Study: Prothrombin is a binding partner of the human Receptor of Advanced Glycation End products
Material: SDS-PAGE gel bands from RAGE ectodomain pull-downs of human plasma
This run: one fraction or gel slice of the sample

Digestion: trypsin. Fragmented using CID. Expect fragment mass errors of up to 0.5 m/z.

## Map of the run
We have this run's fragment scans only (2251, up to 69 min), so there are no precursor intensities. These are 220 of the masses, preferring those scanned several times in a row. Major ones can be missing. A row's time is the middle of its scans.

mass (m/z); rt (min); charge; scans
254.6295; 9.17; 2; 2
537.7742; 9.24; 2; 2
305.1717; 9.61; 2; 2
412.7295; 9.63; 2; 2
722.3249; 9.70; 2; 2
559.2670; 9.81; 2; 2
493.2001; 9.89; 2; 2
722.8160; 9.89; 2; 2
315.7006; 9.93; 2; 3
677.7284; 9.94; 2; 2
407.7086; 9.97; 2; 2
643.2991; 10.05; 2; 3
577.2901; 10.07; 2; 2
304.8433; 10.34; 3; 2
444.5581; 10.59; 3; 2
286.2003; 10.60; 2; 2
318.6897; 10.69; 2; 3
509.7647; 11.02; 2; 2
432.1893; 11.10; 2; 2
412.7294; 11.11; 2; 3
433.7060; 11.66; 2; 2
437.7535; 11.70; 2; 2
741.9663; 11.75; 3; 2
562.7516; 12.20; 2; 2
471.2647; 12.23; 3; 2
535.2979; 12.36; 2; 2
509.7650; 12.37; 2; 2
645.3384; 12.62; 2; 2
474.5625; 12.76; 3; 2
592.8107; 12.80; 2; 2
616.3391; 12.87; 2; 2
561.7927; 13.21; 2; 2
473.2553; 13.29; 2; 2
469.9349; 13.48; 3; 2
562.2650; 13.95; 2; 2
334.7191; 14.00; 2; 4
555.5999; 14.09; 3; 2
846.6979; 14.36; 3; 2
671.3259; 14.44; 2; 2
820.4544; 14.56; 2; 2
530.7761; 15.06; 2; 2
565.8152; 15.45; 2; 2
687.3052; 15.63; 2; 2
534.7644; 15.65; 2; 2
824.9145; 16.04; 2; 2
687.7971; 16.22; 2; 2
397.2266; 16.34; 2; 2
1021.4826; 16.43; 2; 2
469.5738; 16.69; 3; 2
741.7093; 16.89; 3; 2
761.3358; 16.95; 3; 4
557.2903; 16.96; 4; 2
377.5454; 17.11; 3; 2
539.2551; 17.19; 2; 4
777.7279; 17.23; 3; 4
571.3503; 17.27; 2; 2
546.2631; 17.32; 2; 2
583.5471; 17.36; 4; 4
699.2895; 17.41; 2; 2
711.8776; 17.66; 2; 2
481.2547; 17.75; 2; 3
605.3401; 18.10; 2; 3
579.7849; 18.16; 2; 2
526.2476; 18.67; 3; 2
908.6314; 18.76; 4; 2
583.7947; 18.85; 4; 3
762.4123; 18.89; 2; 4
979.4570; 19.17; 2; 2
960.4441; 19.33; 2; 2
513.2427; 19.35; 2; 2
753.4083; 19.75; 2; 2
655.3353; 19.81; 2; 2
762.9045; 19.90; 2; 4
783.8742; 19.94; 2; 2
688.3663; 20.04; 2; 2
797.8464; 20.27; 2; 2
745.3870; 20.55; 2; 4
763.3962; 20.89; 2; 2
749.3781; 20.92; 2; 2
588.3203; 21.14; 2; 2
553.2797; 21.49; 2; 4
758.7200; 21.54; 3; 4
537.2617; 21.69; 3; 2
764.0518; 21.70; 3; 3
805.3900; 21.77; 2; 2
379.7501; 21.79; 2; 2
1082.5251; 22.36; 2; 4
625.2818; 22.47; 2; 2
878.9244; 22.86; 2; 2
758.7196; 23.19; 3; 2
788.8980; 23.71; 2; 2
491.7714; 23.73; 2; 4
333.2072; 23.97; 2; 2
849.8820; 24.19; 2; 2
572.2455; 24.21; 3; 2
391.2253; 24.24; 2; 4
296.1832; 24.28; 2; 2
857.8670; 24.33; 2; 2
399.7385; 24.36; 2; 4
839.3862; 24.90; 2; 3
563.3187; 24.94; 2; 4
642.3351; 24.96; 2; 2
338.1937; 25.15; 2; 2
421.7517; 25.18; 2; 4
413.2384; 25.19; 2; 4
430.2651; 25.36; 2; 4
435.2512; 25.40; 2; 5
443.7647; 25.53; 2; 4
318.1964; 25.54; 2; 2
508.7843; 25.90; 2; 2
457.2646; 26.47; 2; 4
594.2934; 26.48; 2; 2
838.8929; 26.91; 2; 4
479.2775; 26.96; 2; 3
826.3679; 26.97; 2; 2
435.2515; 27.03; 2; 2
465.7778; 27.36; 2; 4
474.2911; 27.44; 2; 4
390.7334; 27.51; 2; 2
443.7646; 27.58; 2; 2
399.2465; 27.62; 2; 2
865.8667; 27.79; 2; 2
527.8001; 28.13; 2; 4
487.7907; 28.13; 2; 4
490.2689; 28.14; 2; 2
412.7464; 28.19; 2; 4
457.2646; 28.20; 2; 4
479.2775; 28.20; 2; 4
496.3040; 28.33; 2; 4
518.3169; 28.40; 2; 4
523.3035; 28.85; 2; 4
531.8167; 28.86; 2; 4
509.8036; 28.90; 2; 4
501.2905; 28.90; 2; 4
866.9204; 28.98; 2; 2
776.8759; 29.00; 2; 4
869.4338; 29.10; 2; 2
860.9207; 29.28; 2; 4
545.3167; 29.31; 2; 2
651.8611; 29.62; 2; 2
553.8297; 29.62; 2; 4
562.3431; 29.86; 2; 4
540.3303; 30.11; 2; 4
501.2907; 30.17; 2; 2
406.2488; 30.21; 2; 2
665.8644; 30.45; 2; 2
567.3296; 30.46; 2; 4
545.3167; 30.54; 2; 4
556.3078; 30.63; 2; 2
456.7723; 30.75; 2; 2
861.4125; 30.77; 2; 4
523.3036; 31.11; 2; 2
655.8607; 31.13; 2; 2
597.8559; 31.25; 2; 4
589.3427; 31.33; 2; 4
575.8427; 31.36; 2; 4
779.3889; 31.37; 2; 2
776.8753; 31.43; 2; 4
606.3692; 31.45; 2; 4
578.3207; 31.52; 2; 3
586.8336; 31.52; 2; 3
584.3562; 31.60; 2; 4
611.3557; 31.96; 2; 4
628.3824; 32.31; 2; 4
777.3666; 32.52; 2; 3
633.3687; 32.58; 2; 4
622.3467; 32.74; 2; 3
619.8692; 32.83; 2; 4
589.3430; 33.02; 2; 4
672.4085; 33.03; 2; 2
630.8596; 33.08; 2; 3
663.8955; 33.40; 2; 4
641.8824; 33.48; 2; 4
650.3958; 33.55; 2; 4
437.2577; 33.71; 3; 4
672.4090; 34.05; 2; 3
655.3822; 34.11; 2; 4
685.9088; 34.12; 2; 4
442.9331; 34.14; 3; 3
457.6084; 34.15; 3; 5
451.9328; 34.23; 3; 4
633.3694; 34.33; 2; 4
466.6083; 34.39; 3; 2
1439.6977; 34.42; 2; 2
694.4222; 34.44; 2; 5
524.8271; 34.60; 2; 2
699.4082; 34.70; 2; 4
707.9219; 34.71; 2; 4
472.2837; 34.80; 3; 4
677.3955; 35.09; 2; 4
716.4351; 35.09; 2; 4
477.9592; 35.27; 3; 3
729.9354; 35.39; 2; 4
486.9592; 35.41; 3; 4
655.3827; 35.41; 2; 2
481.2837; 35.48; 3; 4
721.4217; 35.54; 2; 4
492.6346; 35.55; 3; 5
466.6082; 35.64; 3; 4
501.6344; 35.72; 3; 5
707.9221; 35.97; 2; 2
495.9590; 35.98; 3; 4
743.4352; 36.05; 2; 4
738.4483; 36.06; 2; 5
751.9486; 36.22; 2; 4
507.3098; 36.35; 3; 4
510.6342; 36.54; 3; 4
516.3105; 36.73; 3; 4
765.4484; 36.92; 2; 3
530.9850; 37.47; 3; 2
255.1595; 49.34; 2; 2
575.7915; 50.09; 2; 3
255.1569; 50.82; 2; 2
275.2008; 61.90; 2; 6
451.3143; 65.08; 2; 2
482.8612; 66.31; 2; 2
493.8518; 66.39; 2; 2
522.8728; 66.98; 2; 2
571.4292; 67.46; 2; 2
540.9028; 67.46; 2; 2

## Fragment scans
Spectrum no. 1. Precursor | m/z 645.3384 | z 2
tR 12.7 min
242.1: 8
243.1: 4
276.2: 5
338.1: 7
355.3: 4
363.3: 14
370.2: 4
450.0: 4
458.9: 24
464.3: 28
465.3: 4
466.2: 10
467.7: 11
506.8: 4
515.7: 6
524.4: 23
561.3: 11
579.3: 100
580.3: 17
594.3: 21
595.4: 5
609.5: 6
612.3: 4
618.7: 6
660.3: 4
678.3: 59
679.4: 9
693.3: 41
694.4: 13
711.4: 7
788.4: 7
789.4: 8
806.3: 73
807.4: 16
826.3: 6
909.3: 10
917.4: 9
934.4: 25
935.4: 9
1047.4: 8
Proposed sequence: IKQELGEESTR
Estimated probability: 85%
Could also be: IKQLEGEESTR, probability 10%
Two adjacent residues could be the other way round.
What each peak is for the leading candidate:
242.1: b(2)
276.2: y(2)
363.3: y(3)
370.2: b(3)
464.3: b(8) 2+
515.7: y(9)-H2O 2+
594.3: b(5)-H2O
612.3: b(5)
660.3: y(6)-H2O
678.3: y(6)
679.4: y(6) iso1
909.3: b(8)-H2O

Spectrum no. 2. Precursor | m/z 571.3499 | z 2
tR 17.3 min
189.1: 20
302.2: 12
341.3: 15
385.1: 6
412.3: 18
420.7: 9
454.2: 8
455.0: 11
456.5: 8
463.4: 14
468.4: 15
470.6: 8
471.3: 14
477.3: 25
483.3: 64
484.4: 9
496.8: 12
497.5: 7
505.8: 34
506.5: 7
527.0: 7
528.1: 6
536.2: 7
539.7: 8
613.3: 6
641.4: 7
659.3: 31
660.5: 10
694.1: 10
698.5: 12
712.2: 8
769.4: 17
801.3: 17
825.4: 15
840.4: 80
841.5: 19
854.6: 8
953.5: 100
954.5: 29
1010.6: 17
Proposed sequence: KLVAASQAALGL
Estimated probability: 99%
Could also be: n/a
What each peak is:
189.1: y(2)
302.2: y(3)
341.3: b(3)
385.1: b(8) 2+
412.3: b(4)
420.7: b(9) 2+
477.3: b(10) 2+
483.3: b(5)
484.4: b(5) iso1
505.8: b(11) 2+
641.4: y(7)-H2O
659.3: y(7)
698.5: b(7)
712.2: y(8)-H2O
769.4: b(8)
801.3: y(9)
840.4: b(9)
841.5: b(9) iso1
953.5: b(10)
954.5: b(10) iso1
1010.6: b(11)

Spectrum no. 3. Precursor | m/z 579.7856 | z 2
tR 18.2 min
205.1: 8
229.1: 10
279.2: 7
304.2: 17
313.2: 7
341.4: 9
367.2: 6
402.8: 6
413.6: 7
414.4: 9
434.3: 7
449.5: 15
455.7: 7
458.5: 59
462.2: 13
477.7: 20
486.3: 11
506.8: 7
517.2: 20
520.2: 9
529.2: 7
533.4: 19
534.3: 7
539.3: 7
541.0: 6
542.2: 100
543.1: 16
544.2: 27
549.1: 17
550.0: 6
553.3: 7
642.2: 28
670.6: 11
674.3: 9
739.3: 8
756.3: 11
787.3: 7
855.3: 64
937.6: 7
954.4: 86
Proposed sequence: LGEDNINVVEG
Estimated probability: 99%
Could also be: n/a
What each peak is:
205.1: y(2)
304.2: y(3)
517.2: y(5)
529.2: b(5)
642.2: b(6)
739.3: b(7)-NH3
756.3: b(7)
855.3: b(8)
954.4: b(9)

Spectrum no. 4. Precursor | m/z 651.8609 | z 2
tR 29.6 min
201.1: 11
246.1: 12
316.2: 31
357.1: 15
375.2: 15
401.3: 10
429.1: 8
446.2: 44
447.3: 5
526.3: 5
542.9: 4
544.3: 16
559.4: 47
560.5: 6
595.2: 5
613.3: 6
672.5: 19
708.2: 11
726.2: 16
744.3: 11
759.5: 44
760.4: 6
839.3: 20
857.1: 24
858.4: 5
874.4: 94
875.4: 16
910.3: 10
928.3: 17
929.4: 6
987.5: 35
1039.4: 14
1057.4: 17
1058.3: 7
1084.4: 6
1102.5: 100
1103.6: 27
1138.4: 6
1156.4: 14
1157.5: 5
Proposed sequence: SLDLDSIIAEVK
Estimated probability: 99%
Could also be: n/a
What each peak is:
201.1: b(2)
246.1: y(2)
316.2: b(3)
357.1: y(3)-H2O
375.2: y(3)
401.3: a(4)
446.2: y(4)
447.3: y(4) iso1
526.3: b(5)-H2O
542.9: y(10)-H2O 2+
544.3: b(5)
559.4: y(5)
560.5: y(5) iso1
613.3: b(6)-H2O
672.5: y(6)
726.2: b(7)-H2O
744.3: b(7)
759.5: y(7)
760.4: y(7) iso1
839.3: b(8)-H2O
874.4: y(8)
875.4: y(8) iso1
910.3: b(9)-H2O
928.3: b(9)
929.4: b(9) iso1
987.5: y(9)
1039.4: b(10)-H2O
1057.4: b(10)
1058.3: b(10) iso1
1084.4: y(10)-H2O
1102.5: y(10)
1103.6: y(10) iso1
1138.4: b(11)-H2O
1156.4: b(11)
1157.5: b(11) iso1

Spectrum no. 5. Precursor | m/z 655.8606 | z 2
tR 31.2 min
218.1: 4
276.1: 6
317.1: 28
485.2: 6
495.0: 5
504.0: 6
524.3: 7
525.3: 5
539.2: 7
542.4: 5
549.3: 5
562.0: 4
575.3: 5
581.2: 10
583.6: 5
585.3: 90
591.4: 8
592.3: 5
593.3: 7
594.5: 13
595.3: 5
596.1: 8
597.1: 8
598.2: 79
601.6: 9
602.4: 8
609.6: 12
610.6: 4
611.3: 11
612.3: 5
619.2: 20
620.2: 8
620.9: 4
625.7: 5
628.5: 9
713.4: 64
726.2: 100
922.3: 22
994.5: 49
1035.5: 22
Proposed sequence: C[Carbamidomethyl]GVPAIQPVLSGL
Estimated probability: 99%
Could also be: n/a
What each peak is:
218.1: b(2)
276.1: y(3)
317.1: b(3)
485.2: b(5)
581.2: b(6)-NH3
585.3: y(6)
598.2: b(6)
713.4: y(7)
726.2: b(7)
922.3: b(9)
994.5: y(10)
1035.5: b(10)

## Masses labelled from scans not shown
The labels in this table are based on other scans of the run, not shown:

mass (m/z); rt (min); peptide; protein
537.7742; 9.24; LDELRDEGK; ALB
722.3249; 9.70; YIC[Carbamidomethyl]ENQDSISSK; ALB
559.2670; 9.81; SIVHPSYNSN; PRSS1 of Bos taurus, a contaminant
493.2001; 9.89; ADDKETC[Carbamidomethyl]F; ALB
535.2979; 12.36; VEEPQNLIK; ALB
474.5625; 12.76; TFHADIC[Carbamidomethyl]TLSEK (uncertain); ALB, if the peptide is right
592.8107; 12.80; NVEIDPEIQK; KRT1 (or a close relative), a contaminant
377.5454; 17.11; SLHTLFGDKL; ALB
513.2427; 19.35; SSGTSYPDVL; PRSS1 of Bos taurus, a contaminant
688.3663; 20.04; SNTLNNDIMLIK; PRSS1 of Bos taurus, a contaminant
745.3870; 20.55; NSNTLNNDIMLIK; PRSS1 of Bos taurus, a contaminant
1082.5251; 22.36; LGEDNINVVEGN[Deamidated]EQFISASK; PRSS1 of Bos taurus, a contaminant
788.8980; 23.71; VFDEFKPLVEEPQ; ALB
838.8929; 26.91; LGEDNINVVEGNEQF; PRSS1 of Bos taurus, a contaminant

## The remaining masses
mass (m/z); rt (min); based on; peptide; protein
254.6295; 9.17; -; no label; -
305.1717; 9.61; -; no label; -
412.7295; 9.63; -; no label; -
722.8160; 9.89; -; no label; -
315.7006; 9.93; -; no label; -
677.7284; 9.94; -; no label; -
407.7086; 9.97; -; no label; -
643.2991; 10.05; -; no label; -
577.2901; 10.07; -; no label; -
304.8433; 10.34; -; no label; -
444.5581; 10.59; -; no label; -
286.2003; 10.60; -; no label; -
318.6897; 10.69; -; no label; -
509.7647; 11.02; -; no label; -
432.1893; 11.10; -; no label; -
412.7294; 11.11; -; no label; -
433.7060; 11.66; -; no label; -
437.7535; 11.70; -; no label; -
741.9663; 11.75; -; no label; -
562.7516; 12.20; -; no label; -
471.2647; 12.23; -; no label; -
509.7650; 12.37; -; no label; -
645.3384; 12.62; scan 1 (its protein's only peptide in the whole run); IKQELGEESTR; PRRC2B (rests on one peptide)
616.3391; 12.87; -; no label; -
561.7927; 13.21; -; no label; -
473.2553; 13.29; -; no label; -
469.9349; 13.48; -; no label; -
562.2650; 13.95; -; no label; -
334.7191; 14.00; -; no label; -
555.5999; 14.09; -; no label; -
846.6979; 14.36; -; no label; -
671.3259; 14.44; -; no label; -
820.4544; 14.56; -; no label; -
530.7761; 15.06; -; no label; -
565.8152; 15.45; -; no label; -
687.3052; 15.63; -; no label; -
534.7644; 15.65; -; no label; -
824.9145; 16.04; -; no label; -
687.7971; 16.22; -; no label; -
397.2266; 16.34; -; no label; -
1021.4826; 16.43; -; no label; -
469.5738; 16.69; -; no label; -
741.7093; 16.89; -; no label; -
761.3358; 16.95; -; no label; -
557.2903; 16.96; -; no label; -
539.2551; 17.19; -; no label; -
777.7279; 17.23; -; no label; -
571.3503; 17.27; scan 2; KLVAASQAALGL; ALB
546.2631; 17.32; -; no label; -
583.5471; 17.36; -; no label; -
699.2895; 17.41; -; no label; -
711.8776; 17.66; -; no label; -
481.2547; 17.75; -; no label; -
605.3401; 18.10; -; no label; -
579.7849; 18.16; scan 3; LGEDNINVVEG; PRSS1 of Bos taurus, a contaminant
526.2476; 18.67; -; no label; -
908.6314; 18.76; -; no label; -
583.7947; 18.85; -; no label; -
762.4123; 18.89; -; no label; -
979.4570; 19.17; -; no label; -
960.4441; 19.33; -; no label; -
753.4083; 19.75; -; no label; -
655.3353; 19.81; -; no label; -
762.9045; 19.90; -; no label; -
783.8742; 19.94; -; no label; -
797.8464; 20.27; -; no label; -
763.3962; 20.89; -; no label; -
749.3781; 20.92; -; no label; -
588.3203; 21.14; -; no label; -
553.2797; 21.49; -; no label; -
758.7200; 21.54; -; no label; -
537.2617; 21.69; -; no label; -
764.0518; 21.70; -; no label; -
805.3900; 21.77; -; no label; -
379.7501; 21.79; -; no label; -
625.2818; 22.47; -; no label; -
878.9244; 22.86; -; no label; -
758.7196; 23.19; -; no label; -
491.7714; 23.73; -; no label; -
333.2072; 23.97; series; probably a PEG-type polymer or detergent, in a series 44.026 Da apart in neutral mass; -
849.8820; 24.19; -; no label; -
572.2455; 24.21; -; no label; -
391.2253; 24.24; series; probably a PEG-type polymer or detergent, in a series 44.026 Da apart in neutral mass; -
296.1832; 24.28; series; probably a PEG-type polymer or detergent, in a series 44.026 Da apart in neutral mass; -
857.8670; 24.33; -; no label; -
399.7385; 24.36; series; probably a PEG-type polymer or detergent, in a series 44.026 Da apart in neutral mass; -
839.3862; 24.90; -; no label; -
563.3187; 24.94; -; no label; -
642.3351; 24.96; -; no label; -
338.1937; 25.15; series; probably a PEG-type polymer or detergent, in a series 44.026 Da apart in neutral mass; -
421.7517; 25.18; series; probably a PEG-type polymer or detergent, in a series 44.026 Da apart in neutral mass; -
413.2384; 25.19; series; probably a PEG-type polymer or detergent, in a series 44.026 Da apart in neutral mass; -
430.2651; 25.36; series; probably a PEG-type polymer or detergent, in a series 44.026 Da apart in neutral mass; -
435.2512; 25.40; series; probably a PEG-type polymer or detergent, in a series 44.026 Da apart in neutral mass; -
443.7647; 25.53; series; probably a PEG-type polymer or detergent, in a series 44.026 Da apart in neutral mass; -
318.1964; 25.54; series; probably a PEG-type polymer or detergent, in a series 44.026 Da apart in neutral mass; -
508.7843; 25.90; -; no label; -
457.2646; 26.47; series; probably a PEG-type polymer or detergent, in a series 44.026 Da apart in neutral mass; -
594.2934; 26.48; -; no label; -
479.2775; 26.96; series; probably a PEG-type polymer or detergent, in a series 44.026 Da apart in neutral mass; -
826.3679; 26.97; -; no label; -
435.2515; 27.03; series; probably a PEG-type polymer or detergent, in a series 44.026 Da apart in neutral mass; -
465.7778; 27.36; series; probably a PEG-type polymer or detergent, in a series 44.026 Da apart in neutral mass; -
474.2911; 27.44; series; probably a PEG-type polymer or detergent, in a series 44.026 Da apart in neutral mass; -
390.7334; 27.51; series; probably a PEG-type polymer or detergent, in a series 44.026 Da apart in neutral mass; -
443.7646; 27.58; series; probably a PEG-type polymer or detergent, in a series 44.026 Da apart in neutral mass; -
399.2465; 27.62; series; probably a PEG-type polymer or detergent, in a series 44.026 Da apart in neutral mass; -
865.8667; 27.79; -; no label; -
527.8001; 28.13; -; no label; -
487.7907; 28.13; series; probably a PEG-type polymer or detergent, in a series 44.026 Da apart in neutral mass; -
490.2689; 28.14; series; probably a PEG-type polymer or detergent, in a series 44.026 Da apart in neutral mass; -
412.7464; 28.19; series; probably a PEG-type polymer or detergent, in a series 44.026 Da apart in neutral mass; -
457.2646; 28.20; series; probably a PEG-type polymer or detergent, in a series 44.026 Da apart in neutral mass; -
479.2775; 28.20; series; probably a PEG-type polymer or detergent, in a series 44.026 Da apart in neutral mass; -
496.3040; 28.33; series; probably a PEG-type polymer or detergent, in a series 44.026 Da apart in neutral mass; -
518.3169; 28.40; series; probably a PEG-type polymer or detergent, in a series 44.026 Da apart in neutral mass; -
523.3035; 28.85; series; probably a PEG-type polymer or detergent, in a series 44.026 Da apart in neutral mass; -
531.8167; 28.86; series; probably a PEG-type polymer or detergent, in a series 44.026 Da apart in neutral mass; -
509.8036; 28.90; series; probably a PEG-type polymer or detergent, in a series 44.026 Da apart in neutral mass; -
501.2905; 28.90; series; probably a PEG-type polymer or detergent, in a series 44.026 Da apart in neutral mass; -
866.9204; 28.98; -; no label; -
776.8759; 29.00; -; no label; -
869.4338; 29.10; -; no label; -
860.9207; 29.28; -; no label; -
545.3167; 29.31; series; probably a PEG-type polymer or detergent, in a series 44.026 Da apart in neutral mass; -
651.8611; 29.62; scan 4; SLDLDSIIAEVK; KRT1 (or a close relative), a contaminant
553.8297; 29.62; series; probably a PEG-type polymer or detergent, in a series 44.026 Da apart in neutral mass; -
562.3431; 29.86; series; probably a PEG-type polymer or detergent, in a series 44.026 Da apart in neutral mass; -
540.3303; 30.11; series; probably a PEG-type polymer or detergent, in a series 44.026 Da apart in neutral mass; -
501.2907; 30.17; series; probably a PEG-type polymer or detergent, in a series 44.026 Da apart in neutral mass; -
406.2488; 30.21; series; probably a PEG-type polymer or detergent, in a series 44.026 Da apart in neutral mass; -
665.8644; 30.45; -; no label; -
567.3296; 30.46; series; probably a PEG-type polymer or detergent, in a series 44.026 Da apart in neutral mass; -
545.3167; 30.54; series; probably a PEG-type polymer or detergent, in a series 44.026 Da apart in neutral mass; -
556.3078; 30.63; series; probably a PEG-type polymer or detergent, in a series 44.026 Da apart in neutral mass; -
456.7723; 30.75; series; probably a PEG-type polymer or detergent, in a series 44.026 Da apart in neutral mass; -
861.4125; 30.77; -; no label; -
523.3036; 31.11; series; probably a PEG-type polymer or detergent, in a series 44.026 Da apart in neutral mass; -
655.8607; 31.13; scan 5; C[Carbamidomethyl]GVPAIQPVLSGL; Chymotrypsinogen A (P00766) of Bos taurus, a contaminant
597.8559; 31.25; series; probably a PEG-type polymer or detergent, in a series 44.026 Da apart in neutral mass; -
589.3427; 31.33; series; probably a PEG-type polymer or detergent, in a series 44.026 Da apart in neutral mass; -
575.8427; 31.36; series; probably a PEG-type polymer or detergent, in a series 44.026 Da apart in neutral mass; -
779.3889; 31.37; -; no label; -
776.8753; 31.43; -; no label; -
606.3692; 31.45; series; probably a PEG-type polymer or detergent, in a series 44.026 Da apart in neutral mass; -
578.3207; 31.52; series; probably a PEG-type polymer or detergent, in a series 44.026 Da apart in neutral mass; -
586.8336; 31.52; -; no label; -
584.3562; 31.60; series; probably a PEG-type polymer or detergent, in a series 44.026 Da apart in neutral mass; -
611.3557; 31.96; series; probably a PEG-type polymer or detergent, in a series 44.026 Da apart in neutral mass; -
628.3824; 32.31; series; probably a PEG-type polymer or detergent, in a series 44.026 Da apart in neutral mass; -
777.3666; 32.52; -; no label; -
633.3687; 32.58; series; probably a PEG-type polymer or detergent, in a series 44.026 Da apart in neutral mass; -
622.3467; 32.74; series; probably a PEG-type polymer or detergent, in a series 44.026 Da apart in neutral mass; -
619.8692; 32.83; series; probably a PEG-type polymer or detergent, in a series 44.026 Da apart in neutral mass; -
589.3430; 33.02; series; probably a PEG-type polymer or detergent, in a series 44.026 Da apart in neutral mass; -
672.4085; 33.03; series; probably a PEG-type polymer or detergent, in a series 44.026 Da apart in neutral mass; -
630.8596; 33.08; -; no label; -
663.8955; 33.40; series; probably a PEG-type polymer or detergent, in a series 44.026 Da apart in neutral mass; -
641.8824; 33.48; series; probably a PEG-type polymer or detergent, in a series 44.026 Da apart in neutral mass; -
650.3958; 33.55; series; probably a PEG-type polymer or detergent, in a series 44.026 Da apart in neutral mass; -
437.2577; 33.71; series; probably a PEG-type polymer or detergent, in a series 44.026 Da apart in neutral mass; -
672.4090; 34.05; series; probably a PEG-type polymer or detergent, in a series 44.026 Da apart in neutral mass; -
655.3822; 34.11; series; probably a PEG-type polymer or detergent, in a series 44.026 Da apart in neutral mass; -
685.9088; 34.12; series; probably a PEG-type polymer or detergent, in a series 44.026 Da apart in neutral mass; -
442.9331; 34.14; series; probably a PEG-type polymer or detergent, in a series 44.026 Da apart in neutral mass; -
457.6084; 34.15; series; probably a PEG-type polymer or detergent, in a series 44.026 Da apart in neutral mass; -
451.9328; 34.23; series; probably a PEG-type polymer or detergent, in a series 44.026 Da apart in neutral mass; -
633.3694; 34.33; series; probably a PEG-type polymer or detergent, in a series 44.026 Da apart in neutral mass; -
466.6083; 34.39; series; probably a PEG-type polymer or detergent, in a series 44.026 Da apart in neutral mass; -
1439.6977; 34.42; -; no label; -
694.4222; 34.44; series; probably a PEG-type polymer or detergent, in a series 44.026 Da apart in neutral mass; -
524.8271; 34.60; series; probably a PEG-type polymer or detergent, in a series 44.026 Da apart in neutral mass; -
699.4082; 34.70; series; probably a PEG-type polymer or detergent, in a series 44.026 Da apart in neutral mass; -
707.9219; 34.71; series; probably a PEG-type polymer or detergent, in a series 44.026 Da apart in neutral mass; -
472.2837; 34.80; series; probably a PEG-type polymer or detergent, in a series 44.026 Da apart in neutral mass; -
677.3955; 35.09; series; probably a PEG-type polymer or detergent, in a series 44.026 Da apart in neutral mass; -
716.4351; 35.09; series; probably a PEG-type polymer or detergent, in a series 44.026 Da apart in neutral mass; -
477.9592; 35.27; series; probably a PEG-type polymer or detergent, in a series 44.026 Da apart in neutral mass; -
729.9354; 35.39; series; probably a PEG-type polymer or detergent, in a series 44.026 Da apart in neutral mass; -
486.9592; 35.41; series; probably a PEG-type polymer or detergent, in a series 44.026 Da apart in neutral mass; -
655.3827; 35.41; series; probably a PEG-type polymer or detergent, in a series 44.026 Da apart in neutral mass; -
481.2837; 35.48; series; probably a PEG-type polymer or detergent, in a series 44.026 Da apart in neutral mass; -
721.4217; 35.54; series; probably a PEG-type polymer or detergent, in a series 44.026 Da apart in neutral mass; -
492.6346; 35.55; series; probably a PEG-type polymer or detergent, in a series 44.026 Da apart in neutral mass; -
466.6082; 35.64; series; probably a PEG-type polymer or detergent, in a series 44.026 Da apart in neutral mass; -
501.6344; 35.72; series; probably a PEG-type polymer or detergent, in a series 44.026 Da apart in neutral mass; -
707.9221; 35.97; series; probably a PEG-type polymer or detergent, in a series 44.026 Da apart in neutral mass; -
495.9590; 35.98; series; probably a PEG-type polymer or detergent, in a series 44.026 Da apart in neutral mass; -
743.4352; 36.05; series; probably a PEG-type polymer or detergent, in a series 44.026 Da apart in neutral mass; -
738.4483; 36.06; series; probably a PEG-type polymer or detergent, in a series 44.026 Da apart in neutral mass; -
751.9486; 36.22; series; probably a PEG-type polymer or detergent, in a series 44.026 Da apart in neutral mass; -
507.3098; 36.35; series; probably a PEG-type polymer or detergent, in a series 44.026 Da apart in neutral mass; -
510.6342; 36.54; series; probably a PEG-type polymer or detergent, in a series 44.026 Da apart in neutral mass; -
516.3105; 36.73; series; probably a PEG-type polymer or detergent, in a series 44.026 Da apart in neutral mass; -
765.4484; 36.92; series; probably a PEG-type polymer or detergent, in a series 44.026 Da apart in neutral mass; -
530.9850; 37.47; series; probably a PEG-type polymer or detergent, in a series 44.026 Da apart in neutral mass; -
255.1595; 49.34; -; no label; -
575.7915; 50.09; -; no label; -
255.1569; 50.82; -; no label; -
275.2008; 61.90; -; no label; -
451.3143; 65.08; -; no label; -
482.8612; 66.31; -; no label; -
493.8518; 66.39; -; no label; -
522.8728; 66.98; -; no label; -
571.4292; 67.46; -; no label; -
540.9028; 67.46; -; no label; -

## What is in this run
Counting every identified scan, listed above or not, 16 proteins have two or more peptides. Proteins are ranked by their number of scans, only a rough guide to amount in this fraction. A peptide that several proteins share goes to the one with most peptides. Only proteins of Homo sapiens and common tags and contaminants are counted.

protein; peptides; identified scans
Albumin (ALB, P02768); 64; 147
Serine protease 1 (PRSS1, P00760, Bos taurus), a common contaminant; 29; 73
Keratin, type II cytoskeletal 1 (KRT1, P04264), a common contaminant; 17; 30
Kininogen-1 (KNG1, P01042); 8; 12
Keratin, type I cytoskeletal 9 (KRT9, P35527), a common contaminant; 6; 11
Alpha-1-antitrypsin (SERPINA1, P01009); 6; 9
Keratin, type I cytoskeletal 10 (KRT10, P13645), a common contaminant; 6; 9
Immunoglobulin gamma-1 heavy chain (P0DOX5) (or a close relative); 5; 8
Fibrinogen beta chain (FGB, P02675); 4; 7
Chymotrypsinogen A (P00766, Bos taurus), a common contaminant; 4; 7
Hemopexin (HPX, P02790); 3; 6
Immunoglobulin heavy constant gamma 2 (IGHG2, P01859); 2; 4
Fibrinogen gamma chain (FGG, P02679); 2; 3
Fibrinogen alpha chain (FGA, P02671); 2; 3
Keratin, type II cytoskeletal 2 epidermal (KRT2, P35908), a common contaminant; 2; 3
Keratin, type I cytoskeletal 14 (KRT14, P02533), a common contaminant; 2; 2